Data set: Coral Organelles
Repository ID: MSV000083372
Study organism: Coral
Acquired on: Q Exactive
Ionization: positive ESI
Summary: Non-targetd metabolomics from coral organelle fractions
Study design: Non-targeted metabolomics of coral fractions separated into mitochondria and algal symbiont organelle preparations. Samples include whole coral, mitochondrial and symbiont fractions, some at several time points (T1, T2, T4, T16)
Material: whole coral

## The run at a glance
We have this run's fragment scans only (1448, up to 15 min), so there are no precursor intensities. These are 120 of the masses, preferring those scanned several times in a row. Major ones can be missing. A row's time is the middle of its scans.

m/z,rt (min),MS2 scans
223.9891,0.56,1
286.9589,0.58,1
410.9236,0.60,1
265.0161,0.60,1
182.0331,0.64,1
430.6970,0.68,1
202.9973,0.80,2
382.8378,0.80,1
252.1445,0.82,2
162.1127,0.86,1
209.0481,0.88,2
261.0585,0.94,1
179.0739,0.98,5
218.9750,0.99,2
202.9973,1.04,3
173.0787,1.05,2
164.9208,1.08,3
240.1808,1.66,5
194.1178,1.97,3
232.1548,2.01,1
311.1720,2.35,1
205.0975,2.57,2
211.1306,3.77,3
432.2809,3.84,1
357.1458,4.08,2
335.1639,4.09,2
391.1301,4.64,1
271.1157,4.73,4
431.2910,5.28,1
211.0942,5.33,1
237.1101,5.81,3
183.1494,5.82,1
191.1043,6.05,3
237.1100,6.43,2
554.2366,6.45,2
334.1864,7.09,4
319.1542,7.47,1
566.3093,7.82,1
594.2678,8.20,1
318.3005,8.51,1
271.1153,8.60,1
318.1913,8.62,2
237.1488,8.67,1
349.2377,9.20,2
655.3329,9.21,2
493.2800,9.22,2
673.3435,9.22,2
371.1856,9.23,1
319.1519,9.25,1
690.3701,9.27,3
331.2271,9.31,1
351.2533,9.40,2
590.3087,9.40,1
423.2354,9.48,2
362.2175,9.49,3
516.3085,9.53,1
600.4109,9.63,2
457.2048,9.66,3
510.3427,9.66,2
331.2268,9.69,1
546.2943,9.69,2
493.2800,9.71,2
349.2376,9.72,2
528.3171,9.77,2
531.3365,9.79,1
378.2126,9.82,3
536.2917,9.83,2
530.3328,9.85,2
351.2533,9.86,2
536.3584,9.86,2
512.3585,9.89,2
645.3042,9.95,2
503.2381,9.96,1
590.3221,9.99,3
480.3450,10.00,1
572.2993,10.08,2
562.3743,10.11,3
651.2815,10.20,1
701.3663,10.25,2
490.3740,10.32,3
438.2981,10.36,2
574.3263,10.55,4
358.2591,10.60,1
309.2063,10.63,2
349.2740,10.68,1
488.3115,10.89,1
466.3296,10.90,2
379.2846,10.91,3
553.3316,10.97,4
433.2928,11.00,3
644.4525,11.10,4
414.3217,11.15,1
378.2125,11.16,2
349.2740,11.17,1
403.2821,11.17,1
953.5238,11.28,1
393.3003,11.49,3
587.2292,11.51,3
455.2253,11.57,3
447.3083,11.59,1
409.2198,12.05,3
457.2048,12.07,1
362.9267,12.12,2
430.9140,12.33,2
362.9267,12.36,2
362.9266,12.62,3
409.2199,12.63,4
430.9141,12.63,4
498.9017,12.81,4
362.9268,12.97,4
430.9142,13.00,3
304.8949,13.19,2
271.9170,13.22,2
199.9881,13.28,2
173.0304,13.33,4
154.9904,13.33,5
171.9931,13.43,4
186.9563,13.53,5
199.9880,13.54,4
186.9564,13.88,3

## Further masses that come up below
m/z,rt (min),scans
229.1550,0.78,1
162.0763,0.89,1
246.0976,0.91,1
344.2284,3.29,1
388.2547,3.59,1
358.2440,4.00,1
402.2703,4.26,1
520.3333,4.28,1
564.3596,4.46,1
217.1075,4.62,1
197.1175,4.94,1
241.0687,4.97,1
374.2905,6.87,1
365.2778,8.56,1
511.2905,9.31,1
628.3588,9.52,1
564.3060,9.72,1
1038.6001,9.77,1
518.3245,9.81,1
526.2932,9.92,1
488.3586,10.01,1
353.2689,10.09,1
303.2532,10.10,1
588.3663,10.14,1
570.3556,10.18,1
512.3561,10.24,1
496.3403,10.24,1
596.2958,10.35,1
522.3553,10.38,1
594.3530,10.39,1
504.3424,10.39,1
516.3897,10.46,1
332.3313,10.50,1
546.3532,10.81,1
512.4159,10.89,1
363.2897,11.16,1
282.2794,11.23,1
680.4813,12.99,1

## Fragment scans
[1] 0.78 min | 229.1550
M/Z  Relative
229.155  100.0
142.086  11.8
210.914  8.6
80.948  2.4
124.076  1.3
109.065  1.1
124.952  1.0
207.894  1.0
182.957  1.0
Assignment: Tentatively Tmap, CC(C(=O)N1CCCC1C(=O)[O-])[N+](C)(C)C (C11H20N2O3, [M+H]+). A better scan would help confirm this.
Peak formulas, by exact mass: 109.065 C7H9O+ | 124.076 C7H10NO+ | 142.086 C7H12NO2+ loss of C4H9NO | 229.155 C11H21N2O3+ precursor
Possible structures for C11H20N2O3 [M+H]+ (probability): Tmap, CC(C(=O)N1CCCC1C(=O)[O-])[N+](C)(C)C, p=0.67 | other, p=0.33

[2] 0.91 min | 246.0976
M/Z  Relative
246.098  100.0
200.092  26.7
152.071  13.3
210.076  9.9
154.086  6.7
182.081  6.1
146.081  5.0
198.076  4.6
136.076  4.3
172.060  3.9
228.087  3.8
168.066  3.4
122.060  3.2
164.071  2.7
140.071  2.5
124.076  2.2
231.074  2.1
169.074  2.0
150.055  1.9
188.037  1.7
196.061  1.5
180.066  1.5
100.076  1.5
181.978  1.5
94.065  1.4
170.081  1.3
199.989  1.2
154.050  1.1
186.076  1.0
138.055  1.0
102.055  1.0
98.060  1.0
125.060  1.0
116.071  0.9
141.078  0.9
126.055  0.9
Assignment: Tentatively Mycosporine glycine, COC1=C(NCC(=O)O)CC(O)(CO)CC1=O (C10H15NO6, [M+H]+). Class: Carboxylic acids and derivatives.
Peak formulas, by exact mass: 94.065 C6H8N+ | 100.076 C5H10NO+ | 122.060 C7H8NO+ | 124.076 C7H10NO+ | 136.076 C8H10NO+ | 140.071 C7H10NO2+ | 146.081 C6H12NO3+ | 150.055 C8H8NO2+ | 152.071 C8H10NO2+ loss of C2H6O4 | 154.050 C7H8NO3+ loss of C3H8O3 | 154.086 C8H12NO2+ loss of C2H4O4 | 164.071 C9H10NO2+ | 168.066 C8H10NO3+ loss of C2H6O3 | 170.081 C8H12NO3+ loss of C2H4O3 | 172.060 C7H10NO4+ loss of C3H6O2 | 180.066 C9H10NO3+ | 182.081 C9H12NO3+ loss of CH2O2 + H2O | 196.061 C9H10NO4+ | 198.076 C9H12NO4+ loss of CH4O2 | 200.092 C9H14NO4+ loss of CH2O2 | 210.076 C10H12NO4+ loss of 2 H2O | 228.087 C10H14NO5+ loss of H2O | 246.098 C10H16NO6+ precursor
Possible structures for C10H15NO6 [M+H]+ (probability): Mycosporine glycine, COC1=C(NCC(=O)O)CC(O)(CO)CC1=O, p=0.53 | other, p=0.47

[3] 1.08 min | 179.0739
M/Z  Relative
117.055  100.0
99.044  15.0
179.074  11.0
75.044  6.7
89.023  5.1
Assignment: C7H14O3S, [M+H]+: C[S+](C)CCC(O)CC(=O)[O-] or an isomer (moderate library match).
Peak formulas, by exact mass: 75.044 C3H7O2+ | 89.023 C3H5O3+ loss of C4H10S | 99.044 C5H7O2+ | 117.055 C5H9O3+ loss of C2H6S | 179.074 C7H15O3S+ precursor

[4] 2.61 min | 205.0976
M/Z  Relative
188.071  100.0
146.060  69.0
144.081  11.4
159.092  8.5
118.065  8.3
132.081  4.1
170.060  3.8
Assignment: C11H12N2O2, seen as [M+H]+. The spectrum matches Tryptophan, NC(Cc1c[nH]c2ccccc12)C(=O)O (MSI level 2). Ambiguous: O=C(O)CNCc1c[nH]c2ccccc12 fits too.
Peak formulas, by exact mass: 118.065 C8H8N+ loss of C3H5NO2 | 132.081 C9H10N+ loss of C2H3NO2 | 144.081 C10H10N+ loss of CH3NO2 | 146.060 C9H8NO+ loss of C2H5NO | 159.092 C10H11N2+ loss of CH2O2 | 170.060 C11H8NO+ loss of H2O + NH3 | 188.071 C11H10NO2+ loss of NH3

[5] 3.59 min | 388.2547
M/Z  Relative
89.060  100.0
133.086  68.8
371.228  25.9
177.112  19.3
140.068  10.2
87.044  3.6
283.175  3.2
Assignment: Best structure, with high confidence: Octaethylene glycol, OCCOCCOCCOCCOCCOCCOCCOCCO (C16H34O9, [M+NH4]+).
Peak formulas, by exact mass: 89.060 C4H9O2+ (piece *CCOCCO) | 133.086 C6H13O3+ (piece *CCOCCOCCO) | 177.112 C8H17O4+ (piece *CCOCCOCCOCCO) | 371.228 C16H35O9+ loss of NH3
Possible structures for C16H34O9 [M+NH4]+ (probability): Octaethylene glycol, OCCOCCOCCOCCOCCOCCOCCOCCO, p=0.91 | other, p=0.09

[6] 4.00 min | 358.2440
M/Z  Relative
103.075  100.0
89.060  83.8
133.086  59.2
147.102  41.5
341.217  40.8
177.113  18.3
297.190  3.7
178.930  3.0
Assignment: [M+NH4]+ of C15H32O8, probably COCCOCCOCCOCCOCCOCCOCCO. Class: Organooxygen compounds.
Peak formulas, by exact mass: 89.060 C4H9O2+ | 103.075 C5H11O2+ (piece *CCOCCOC) | 133.086 C6H13O3+ | 147.102 C7H15O3+ (piece *CCOCCOCCOC) | 177.113 C8H17O4+ | 341.217 C15H33O8+ loss of NH3
Possible structures for C15H32O8 [M+NH4]+ (probability): COCCOCCOCCOCCOCCOCCOCCO, p=0.76 | other, p=0.24

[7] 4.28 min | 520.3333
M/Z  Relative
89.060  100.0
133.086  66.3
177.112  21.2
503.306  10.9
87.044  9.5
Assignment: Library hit: undecaethylene glycol; C22H46O12; [M+NH4]+; OCCOCCOCCOCCOCCOCCOCCOCCOCCOCCOCCO.
Peak formulas, by exact mass: 87.044 C4H7O2+ | 89.060 C4H9O2+ (piece *CCOCCO) | 133.086 C6H13O3+ (piece *CCOCCOCCO) | 177.112 C8H17O4+ (piece *CCOCCOCCOCCO) | 503.306 C22H47O12+ loss of NH3

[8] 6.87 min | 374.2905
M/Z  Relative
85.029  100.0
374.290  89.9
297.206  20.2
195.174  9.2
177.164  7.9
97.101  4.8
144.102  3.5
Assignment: [M+H]+ of CAR 13:0;O, C20H39NO5 (rule-based lipid annotation).
Peak formulas, by exact mass: 85.029 C4H5O2+ | 97.101 C7H13+ | 177.164 C13H21+ | 195.174 C13H23O+ | 297.206 C17H29O4+ | 374.290 C20H40NO5+ precursor

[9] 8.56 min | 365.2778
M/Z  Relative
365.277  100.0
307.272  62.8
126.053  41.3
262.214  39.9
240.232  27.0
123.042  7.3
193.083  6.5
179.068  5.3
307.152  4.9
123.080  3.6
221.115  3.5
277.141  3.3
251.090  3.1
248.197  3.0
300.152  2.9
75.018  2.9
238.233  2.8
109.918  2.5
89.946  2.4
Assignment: [M+Na]+ of C19H38N2O3: Lauramidopropyl betaine, CCCCCCCCCCCC(=O)NCCC[N+](C)(C)CC(=O)[O-], or an isomer much like it.
Peak formulas, by exact mass: 123.080 C8H11O+ | 126.053 C4H9NNaO2+ | 179.068 C8H12NaO3+ | 193.083 C9H14NaO3+ | 221.115 C11H18NaO3+ | 240.232 C15H30NO+ | 262.214 C15H29NNaO+ | 307.272 C17H36N2NaO+ loss of C2H2O2 | 365.277 C19H38N2NaO3+ precursor

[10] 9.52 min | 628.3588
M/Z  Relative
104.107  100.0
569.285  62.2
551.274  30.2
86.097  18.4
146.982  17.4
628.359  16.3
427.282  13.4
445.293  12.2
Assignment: A weak lead: PC 22:2;O, C30H56NO9P, [M+Na]+.
Peak formulas, by exact mass: 86.097 C5H12N+ | 104.107 C5H14NO+ | 146.982 C2H5NaO4P+ | 569.285 C27H47NaO9P+ loss of C3H9N | 628.359 C30H56NNaO9P+ precursor

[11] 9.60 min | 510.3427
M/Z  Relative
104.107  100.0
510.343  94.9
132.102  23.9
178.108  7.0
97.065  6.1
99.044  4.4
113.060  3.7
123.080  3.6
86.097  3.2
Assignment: Likely LDGCC 18:4, CCC=CCC=CCC=CCC=CCCCCC(=O)OCC(O)COC(OCC[N+](C)(C)C)C(=O)[O-] or a close isomer (C28H47NO7, [M+H]+). Class: Fatty Acyls.
Peak formulas, by exact mass: 97.065 C6H9O+ | 99.044 C5H7O2+ | 104.107 C5H14NO+ | 132.102 C6H14NO2+ | 178.108 C7H16NO4+ | 510.343 C28H48NO7+ precursor

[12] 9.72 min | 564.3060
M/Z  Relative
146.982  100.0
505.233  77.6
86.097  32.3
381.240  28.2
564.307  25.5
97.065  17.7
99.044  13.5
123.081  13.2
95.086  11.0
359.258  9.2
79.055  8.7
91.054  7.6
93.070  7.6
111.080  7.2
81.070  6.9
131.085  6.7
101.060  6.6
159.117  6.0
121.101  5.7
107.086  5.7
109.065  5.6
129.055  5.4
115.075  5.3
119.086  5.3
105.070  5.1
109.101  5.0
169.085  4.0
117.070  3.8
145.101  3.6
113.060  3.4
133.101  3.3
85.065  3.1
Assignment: Likely the lipid LPC 20:5 (C28H48NO7P, [M+Na]+).
Peak formulas, by exact mass: 79.055 C6H7+ | 81.070 C6H9+ | 86.097 C5H12N+ | 91.054 C7H7+ | 93.070 C7H9+ | 95.086 C7H11+ | 97.065 C6H9O+ | 99.044 C5H7O2+ | 101.060 C5H9O2+ | 105.070 C8H9+ | 107.086 C8H11+ | 109.065 C7H9O+ | 109.101 C8H13+ | 111.080 C7H11O+ | 115.075 C6H11O2+ | 119.086 C9H11+ | 121.101 C9H13+ | 123.081 C8H11O+ | 129.055 C6H9O3+ | 131.085 C10H11+ | 146.982 C2H5NaO4P+ | 159.117 C12H15+ | 169.085 C9H13O3+ | 359.258 C23H35O3+ | 505.233 C25H39NaO7P+ loss of C3H9N | 564.307 C28H48NNaO7P+ precursor

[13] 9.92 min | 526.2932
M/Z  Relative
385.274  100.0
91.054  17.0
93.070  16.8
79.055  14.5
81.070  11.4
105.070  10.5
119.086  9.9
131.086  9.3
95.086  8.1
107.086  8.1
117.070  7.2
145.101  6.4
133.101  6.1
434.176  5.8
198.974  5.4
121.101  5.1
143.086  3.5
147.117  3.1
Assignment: LPE 22:6, C27H44NO7P, [M+H]+; lysophosphatidylethanolamine by its class-specific fragments.
Peak formulas, by exact mass: 79.055 C6H7+ | 81.070 C6H9+ | 91.054 C7H7+ | 93.070 C7H9+ | 95.086 C7H11+ | 105.070 C8H9+ | 107.086 C8H11+ | 117.070 C9H9+ | 119.086 C9H11+ | 121.101 C9H13+ | 131.086 C10H11+ | 133.101 C10H13+ | 145.101 C11H13+ | 385.274 C25H37O3+

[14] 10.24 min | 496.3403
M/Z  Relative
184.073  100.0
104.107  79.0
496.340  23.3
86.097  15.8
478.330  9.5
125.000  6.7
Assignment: Fragments are those of a lysophosphatidylcholine. Mass fits LPC 16:0, C24H50NO7P, as [M+H]+.
Peak formulas, by exact mass: 86.097 C5H12N+ | 104.107 C5H14NO+ | 125.000 C2H6O4P+ | 184.073 C5H15NO4P+ | 478.330 C24H49NO6P+ loss of H2O | 496.340 C24H51NO7P+ precursor

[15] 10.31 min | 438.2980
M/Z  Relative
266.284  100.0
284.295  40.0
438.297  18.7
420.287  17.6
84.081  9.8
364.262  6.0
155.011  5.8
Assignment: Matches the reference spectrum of LPE O-16:1: C21H44NO6P, ion [M+H]+.
Peak formulas, by exact mass: 84.081 C5H10N+ | 155.011 C3H8O5P+ | 266.284 C18H36N+ | 284.295 C18H38NO+ | 364.262 C18H39NO4P+ loss of C3H6O2 | 420.287 C21H43NO5P+ loss of H2O | 438.297 C21H45NO6P+ precursor

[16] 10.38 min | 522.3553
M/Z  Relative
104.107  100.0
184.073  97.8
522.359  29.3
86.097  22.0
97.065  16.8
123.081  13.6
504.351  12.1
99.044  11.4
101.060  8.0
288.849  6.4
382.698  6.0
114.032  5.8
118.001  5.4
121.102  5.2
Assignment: lysophosphatidylcholine; LPC 18:1; C26H52NO7P; [M+H]+.
Peak formulas, by exact mass: 86.097 C5H12N+ | 97.065 C6H9O+ | 99.044 C5H7O2+ | 101.060 C5H9O2+ | 104.107 C5H14NO+ | 114.032 CH9NO3P+ | 121.102 C9H13+ | 123.081 C8H11O+ | 184.073 C5H15NO4P+ | 522.359 C26H53NO7P+ precursor

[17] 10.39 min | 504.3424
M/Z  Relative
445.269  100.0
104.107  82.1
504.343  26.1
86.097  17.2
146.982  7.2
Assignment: A weak lead: LPC O-16:0, C24H52NO6P, [M+Na]+.
Peak formulas, by exact mass: 86.097 C5H12N+ | 104.107 C5H14NO+ | 146.982 C2H5NaO4P+ | 445.269 C21H43NaO6P+ loss of C3H9N | 504.343 C24H52NNaO6P+ precursor

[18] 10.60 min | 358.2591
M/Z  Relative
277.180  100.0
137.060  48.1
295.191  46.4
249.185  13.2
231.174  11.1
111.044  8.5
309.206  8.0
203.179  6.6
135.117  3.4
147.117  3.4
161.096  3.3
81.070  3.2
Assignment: Tentatively COC(=O)CCCCCCCCCCC1(OC)OC(=O)C(C)=C1C or a related isomer (C19H32O5, [M+NH4]+).
Peak formulas, by exact mass: 111.044 C6H7O2+ | 137.060 C8H9O2+ | 231.174 C16H23O+ | 249.185 C16H25O2+ | 277.180 C17H25O3+ | 295.191 C17H27O4+ | 309.206 C18H29O4+

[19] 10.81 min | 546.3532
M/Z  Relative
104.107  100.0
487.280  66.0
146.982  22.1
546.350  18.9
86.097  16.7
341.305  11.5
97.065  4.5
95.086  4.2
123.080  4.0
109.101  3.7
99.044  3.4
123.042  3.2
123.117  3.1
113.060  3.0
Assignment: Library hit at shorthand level: LPC 18:0 | C26H54NO7P | [M+Na]+.
Peak formulas, by exact mass: 86.097 C5H12N+ | 95.086 C7H11+ | 104.107 C5H14NO+ | 109.101 C8H13+ | 146.982 C2H5NaO4P+ | 341.305 C21H41O3+ | 487.280 C23H45NaO7P+ loss of C3H9N | 546.350 C26H54NNaO7P+ precursor

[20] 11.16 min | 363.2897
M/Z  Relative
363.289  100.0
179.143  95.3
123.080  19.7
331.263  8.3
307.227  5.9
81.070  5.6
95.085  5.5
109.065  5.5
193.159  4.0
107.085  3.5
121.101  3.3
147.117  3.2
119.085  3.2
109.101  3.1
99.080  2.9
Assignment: Tentatively methyl 11-(3,4-dimethyl-5-pentylfuran-2-yl)undec-10-enoate, CCCCCc1oc(C=CCCCCCCCCC(=O)OC)c(C)c1C or a related isomer (C23H38O3, [M+H]+). Class: Fatty Acyls.
Peak formulas, by exact mass: 81.070 C6H9+ | 95.085 C7H11+ | 109.065 C7H9O+ | 123.080 C8H11O+ | 179.143 C12H19O+ | 193.159 C13H21O+ | 307.227 C19H31O3+ loss of C4H8 | 331.263 C22H35O2+ loss of CH4O | 363.289 C23H39O3+ precursor
Possible structures for C23H38O3 [M+H]+ (probability): methyl 11-(3,4-dimethyl-5-pentylfuran-2-yl)undec-10-enoate, CCCCCc1oc(C=CCCCCCCCCC(=O)OC)c(C)c1C, p=0.39 | other, p=0.61

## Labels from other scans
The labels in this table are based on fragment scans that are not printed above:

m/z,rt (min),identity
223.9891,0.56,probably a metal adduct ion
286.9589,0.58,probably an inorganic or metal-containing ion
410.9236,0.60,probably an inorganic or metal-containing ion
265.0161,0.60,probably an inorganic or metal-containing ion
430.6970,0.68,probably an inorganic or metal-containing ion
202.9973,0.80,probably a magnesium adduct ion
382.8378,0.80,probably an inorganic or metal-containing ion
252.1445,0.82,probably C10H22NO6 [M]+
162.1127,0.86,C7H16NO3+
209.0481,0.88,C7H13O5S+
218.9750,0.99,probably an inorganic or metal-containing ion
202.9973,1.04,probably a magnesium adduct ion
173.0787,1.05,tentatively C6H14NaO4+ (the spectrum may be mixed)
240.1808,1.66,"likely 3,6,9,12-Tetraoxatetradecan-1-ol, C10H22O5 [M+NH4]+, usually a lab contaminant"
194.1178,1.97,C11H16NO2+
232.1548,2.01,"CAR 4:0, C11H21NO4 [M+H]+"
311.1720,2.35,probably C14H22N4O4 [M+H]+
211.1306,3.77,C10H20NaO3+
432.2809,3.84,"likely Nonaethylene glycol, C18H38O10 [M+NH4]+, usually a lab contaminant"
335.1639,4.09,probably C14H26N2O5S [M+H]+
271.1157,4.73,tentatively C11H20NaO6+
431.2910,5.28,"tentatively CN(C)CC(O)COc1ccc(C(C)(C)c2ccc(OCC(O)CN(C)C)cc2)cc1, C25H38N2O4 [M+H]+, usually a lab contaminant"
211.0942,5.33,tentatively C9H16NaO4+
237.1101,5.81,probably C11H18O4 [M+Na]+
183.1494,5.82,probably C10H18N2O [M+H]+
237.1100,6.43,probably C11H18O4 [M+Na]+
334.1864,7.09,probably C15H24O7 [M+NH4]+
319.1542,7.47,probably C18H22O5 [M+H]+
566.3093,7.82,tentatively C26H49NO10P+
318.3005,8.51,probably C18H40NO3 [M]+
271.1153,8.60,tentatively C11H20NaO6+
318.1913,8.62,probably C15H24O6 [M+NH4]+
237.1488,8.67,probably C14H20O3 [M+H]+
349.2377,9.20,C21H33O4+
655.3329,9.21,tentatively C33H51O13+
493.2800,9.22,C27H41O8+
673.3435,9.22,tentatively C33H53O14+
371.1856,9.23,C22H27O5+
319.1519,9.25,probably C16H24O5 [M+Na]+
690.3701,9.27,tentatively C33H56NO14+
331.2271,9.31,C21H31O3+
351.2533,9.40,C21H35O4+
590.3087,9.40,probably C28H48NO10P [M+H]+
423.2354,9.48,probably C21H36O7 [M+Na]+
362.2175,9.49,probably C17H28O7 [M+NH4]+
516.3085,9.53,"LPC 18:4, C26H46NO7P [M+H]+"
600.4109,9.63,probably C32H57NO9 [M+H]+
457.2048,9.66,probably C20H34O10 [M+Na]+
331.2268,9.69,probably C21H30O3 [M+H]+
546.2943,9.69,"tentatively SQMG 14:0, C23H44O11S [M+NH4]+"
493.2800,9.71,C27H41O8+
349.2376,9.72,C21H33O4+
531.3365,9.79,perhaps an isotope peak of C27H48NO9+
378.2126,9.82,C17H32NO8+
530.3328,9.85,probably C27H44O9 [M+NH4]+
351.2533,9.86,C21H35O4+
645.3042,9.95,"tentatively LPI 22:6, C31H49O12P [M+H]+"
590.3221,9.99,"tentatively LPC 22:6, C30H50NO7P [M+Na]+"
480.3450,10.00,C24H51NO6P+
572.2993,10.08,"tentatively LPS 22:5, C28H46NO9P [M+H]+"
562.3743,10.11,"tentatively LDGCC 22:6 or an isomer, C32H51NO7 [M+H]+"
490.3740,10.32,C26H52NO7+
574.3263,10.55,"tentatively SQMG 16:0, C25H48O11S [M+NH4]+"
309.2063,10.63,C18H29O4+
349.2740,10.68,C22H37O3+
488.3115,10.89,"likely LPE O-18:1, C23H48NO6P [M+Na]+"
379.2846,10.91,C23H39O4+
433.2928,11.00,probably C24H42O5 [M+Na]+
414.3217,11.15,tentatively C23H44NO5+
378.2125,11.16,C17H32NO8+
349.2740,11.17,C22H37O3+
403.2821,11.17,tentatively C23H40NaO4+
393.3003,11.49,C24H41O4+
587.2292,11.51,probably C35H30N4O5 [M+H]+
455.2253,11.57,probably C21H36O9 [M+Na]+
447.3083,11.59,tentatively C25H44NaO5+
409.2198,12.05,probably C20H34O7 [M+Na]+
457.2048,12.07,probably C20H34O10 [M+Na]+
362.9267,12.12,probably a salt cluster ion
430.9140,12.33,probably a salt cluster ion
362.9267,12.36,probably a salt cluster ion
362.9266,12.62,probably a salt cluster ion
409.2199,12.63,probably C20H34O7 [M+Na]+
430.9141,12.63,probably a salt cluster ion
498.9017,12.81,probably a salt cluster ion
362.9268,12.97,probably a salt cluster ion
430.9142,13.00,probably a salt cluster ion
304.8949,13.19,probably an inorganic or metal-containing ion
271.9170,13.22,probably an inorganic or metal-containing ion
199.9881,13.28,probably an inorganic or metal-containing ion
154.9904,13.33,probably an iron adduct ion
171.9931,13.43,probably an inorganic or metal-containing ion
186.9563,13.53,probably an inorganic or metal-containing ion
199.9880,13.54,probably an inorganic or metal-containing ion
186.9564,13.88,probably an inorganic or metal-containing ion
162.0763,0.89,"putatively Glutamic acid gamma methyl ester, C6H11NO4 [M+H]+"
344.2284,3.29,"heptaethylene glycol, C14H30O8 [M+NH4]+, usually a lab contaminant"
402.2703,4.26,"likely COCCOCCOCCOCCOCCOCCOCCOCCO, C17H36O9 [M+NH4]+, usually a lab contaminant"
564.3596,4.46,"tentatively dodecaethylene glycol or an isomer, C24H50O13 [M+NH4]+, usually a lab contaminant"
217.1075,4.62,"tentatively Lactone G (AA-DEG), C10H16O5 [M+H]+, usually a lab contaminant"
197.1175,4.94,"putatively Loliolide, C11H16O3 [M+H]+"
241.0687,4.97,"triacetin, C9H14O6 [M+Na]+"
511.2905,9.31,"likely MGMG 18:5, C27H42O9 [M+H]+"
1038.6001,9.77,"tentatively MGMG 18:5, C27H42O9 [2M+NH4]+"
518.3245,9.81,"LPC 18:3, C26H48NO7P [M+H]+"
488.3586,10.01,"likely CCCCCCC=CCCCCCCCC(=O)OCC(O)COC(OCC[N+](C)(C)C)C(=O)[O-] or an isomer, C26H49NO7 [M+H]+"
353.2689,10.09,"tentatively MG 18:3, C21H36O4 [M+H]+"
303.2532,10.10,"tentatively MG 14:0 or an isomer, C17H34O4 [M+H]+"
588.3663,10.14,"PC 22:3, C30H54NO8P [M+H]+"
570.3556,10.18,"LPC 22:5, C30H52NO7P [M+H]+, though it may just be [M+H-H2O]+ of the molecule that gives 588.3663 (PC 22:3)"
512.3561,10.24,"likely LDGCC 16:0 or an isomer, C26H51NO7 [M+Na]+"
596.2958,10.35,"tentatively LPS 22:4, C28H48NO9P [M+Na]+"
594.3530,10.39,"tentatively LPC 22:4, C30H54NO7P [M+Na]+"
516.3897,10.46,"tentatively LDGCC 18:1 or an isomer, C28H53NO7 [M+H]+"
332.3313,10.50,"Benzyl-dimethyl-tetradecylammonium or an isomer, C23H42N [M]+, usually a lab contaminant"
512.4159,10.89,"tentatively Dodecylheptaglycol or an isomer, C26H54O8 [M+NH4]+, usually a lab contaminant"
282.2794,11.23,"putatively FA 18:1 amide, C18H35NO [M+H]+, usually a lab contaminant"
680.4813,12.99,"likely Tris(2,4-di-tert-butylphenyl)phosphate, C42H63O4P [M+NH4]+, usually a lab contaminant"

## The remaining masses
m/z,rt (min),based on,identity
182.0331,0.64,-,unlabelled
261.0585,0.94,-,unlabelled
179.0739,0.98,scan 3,"tentatively C[S+](C)CCC(O)CC(=O)[O-] or an isomer, C7H14O3S [M+H]+"
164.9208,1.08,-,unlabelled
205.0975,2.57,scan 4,"putatively Tryptophan or an isomer, C11H12N2O2 [M+H]+"
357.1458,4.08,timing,probably [M+Na]+ of the molecule that gives 335.1639 (C14H26N2O5S)
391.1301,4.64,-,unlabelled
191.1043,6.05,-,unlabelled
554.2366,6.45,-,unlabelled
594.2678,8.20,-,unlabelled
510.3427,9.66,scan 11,"likely LDGCC 18:4 or an isomer, C28H47NO7 [M+H]+"
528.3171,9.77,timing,probably [M+NH4]+ of the molecule that gives 1038.6001 (tentatively MGMG 18:5)
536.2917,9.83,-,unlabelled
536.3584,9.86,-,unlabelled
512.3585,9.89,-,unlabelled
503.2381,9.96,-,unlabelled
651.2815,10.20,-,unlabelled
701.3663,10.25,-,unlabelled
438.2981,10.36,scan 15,"putatively LPE O-16:1, C21H44NO6P [M+H]+"
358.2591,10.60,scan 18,"tentatively COC(=O)CCCCCCCCCCC1(OC)OC(=O)C(C)=C1C or an isomer, C19H32O5 [M+NH4]+"
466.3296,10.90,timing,probably [M+H]+ of the molecule that gives 488.3115 (likely LPE O-18:1)
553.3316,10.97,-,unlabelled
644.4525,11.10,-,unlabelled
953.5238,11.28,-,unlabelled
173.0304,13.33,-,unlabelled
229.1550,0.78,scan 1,"tentatively Tmap, C11H20N2O3 [M+H]+"
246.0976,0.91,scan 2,"tentatively Mycosporine glycine, C10H15NO6 [M+H]+"
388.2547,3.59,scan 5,"Octaethylene glycol, C16H34O9 [M+NH4]+, usually a lab contaminant"
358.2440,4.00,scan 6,"likely COCCOCCOCCOCCOCCOCCOCCO, C15H32O8 [M+NH4]+, usually a lab contaminant"
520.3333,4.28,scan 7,"putatively undecaethylene glycol, C22H46O12 [M+NH4]+, usually a lab contaminant"
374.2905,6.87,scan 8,"CAR 13:0;O, C20H39NO5 [M+H]+"
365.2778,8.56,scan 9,"Lauramidopropyl betaine or an isomer, C19H38N2O3 [M+Na]+, usually a lab contaminant"
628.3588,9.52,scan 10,"tentatively PC 22:2;O, C30H56NO9P [M+Na]+"
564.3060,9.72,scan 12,"likely LPC 20:5, C28H48NO7P [M+Na]+"
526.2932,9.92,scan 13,"LPE 22:6, C27H44NO7P [M+H]+"
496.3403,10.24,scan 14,"LPC 16:0, C24H50NO7P [M+H]+"
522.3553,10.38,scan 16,"LPC 18:1, C26H52NO7P [M+H]+"
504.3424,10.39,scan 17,"tentatively LPC O-16:0, C24H52NO6P [M+Na]+"
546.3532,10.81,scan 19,"putatively LPC 18:0, C26H54NO7P [M+Na]+"
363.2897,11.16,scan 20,"tentatively methyl 11-(3,4-dimethyl-5-pentylfuran-2-yl)undec-10-enoate or an isomer, C23H38O3 [M+H]+"

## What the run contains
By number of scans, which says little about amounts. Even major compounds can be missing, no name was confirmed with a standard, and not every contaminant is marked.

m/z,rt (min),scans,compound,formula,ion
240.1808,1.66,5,"likely 3,6,9,12-Tetraoxatetradecan-1-ol, usually a lab contaminant",C10H22O5,[M+NH4]+
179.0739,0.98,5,tentatively C[S+](C)CCC(O)CC(=O)[O-] or an isomer,C7H14O3S,[M+H]+
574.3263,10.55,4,tentatively SQMG 16:0,C25H48O11S,[M+NH4]+
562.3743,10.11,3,tentatively LDGCC 22:6 or an isomer,C32H51NO7,[M+H]+
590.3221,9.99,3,tentatively LPC 22:6,C30H50NO7P,[M+Na]+
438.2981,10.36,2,putatively LPE O-16:1,C21H44NO6P,[M+H]+
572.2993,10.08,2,tentatively LPS 22:5,C28H46NO9P,[M+H]+
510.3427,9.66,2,likely LDGCC 18:4 or an isomer,C28H47NO7,[M+H]+
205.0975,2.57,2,putatively Tryptophan or an isomer,C11H12N2O2,[M+H]+
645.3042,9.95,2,tentatively LPI 22:6,C31H49O12P,[M+H]+
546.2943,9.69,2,tentatively SQMG 14:0,C23H44O11S,[M+NH4]+
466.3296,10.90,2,likely LPE O-18:1,C23H48NO6P,probably [M+H]+
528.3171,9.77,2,tentatively MGMG 18:5,C27H42O9,probably [M+NH4]+
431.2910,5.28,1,"tentatively CN(C)CC(O)COc1ccc(C(C)(C)c2ccc(OCC(O)CN(C)C)cc2)cc1, usually a lab contaminant",C25H38N2O4,[M+H]+
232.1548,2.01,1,CAR 4:0,C11H21NO4,[M+H]+
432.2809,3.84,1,"likely Nonaethylene glycol, usually a lab contaminant",C18H38O10,[M+NH4]+
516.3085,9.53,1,LPC 18:4,C26H46NO7P,[M+H]+
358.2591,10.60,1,tentatively COC(=O)CCCCCCCCCCC1(OC)OC(=O)C(C)=C1C or an isomer,C19H32O5,[M+NH4]+
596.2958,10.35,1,tentatively LPS 22:4,C28H48NO9P,[M+Na]+
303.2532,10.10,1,tentatively MG 14:0 or an isomer,C17H34O4,[M+H]+
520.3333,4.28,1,"putatively undecaethylene glycol, usually a lab contaminant",C22H46O12,[M+NH4]+
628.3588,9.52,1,tentatively PC 22:2;O,C30H56NO9P,[M+Na]+
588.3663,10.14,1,PC 22:3,C30H54NO8P,[M+H]+
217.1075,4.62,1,"tentatively Lactone G (AA-DEG), usually a lab contaminant",C10H16O5,[M+H]+
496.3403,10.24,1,LPC 16:0,C24H50NO7P,[M+H]+
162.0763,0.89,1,putatively Glutamic acid gamma methyl ester,C6H11NO4,[M+H]+
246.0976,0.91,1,tentatively Mycosporine glycine,C10H15NO6,[M+H]+
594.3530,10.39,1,tentatively LPC 22:4,C30H54NO7P,[M+Na]+
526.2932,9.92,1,LPE 22:6,C27H44NO7P,[M+H]+
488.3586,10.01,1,likely CCCCCCC=CCCCCCCCC(=O)OCC(O)COC(OCC[N+](C)(C)C)C(=O)[O-] or an isomer,C26H49NO7,[M+H]+
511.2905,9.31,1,likely MGMG 18:5,C27H42O9,[M+H]+
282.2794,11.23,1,"putatively FA 18:1 amide, usually a lab contaminant",C18H35NO,[M+H]+
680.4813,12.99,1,"likely Tris(2,4-di-tert-butylphenyl)phosphate, usually a lab contaminant",C42H63O4P,[M+NH4]+
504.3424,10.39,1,tentatively LPC O-16:0,C24H52NO6P,[M+Na]+
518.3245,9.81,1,LPC 18:3,C26H48NO7P,[M+H]+
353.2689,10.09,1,tentatively MG 18:3,C21H36O4,[M+H]+
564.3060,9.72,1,likely LPC 20:5,C28H48NO7P,[M+Na]+
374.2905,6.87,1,CAR 13:0;O,C20H39NO5,[M+H]+
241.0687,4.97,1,triacetin,C9H14O6,[M+Na]+
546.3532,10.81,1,putatively LPC 18:0,C26H54NO7P,[M+Na]+
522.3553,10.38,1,LPC 18:1,C26H52NO7P,[M+H]+
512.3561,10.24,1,likely LDGCC 16:0 or an isomer,C26H51NO7,[M+Na]+
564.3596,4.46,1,"tentatively dodecaethylene glycol or an isomer, usually a lab contaminant",C24H50O13,[M+NH4]+
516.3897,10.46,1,tentatively LDGCC 18:1 or an isomer,C28H53NO7,[M+H]+
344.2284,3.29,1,"heptaethylene glycol, usually a lab contaminant",C14H30O8,[M+NH4]+
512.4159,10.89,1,"tentatively Dodecylheptaglycol or an isomer, usually a lab contaminant",C26H54O8,[M+NH4]+
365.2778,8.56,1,"Lauramidopropyl betaine or an isomer, usually a lab contaminant",C19H38N2O3,[M+Na]+
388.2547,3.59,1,"Octaethylene glycol, usually a lab contaminant",C16H34O9,[M+NH4]+
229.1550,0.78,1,tentatively Tmap,C11H20N2O3,[M+H]+
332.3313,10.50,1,"Benzyl-dimethyl-tetradecylammonium or an isomer, usually a lab contaminant",C23H42N,[M]+
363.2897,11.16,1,"tentatively methyl 11-(3,4-dimethyl-5-pentylfuran-2-yl)undec-10-enoate or an isomer",C23H38O3,[M+H]+
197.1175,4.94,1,putatively Loliolide,C11H16O3,[M+H]+
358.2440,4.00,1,"likely COCCOCCOCCOCCOCCOCCOCCO, usually a lab contaminant",C15H32O8,[M+NH4]+
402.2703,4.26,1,"likely COCCOCCOCCOCCOCCOCCOCCOCCO, usually a lab contaminant",C17H36O9,[M+NH4]+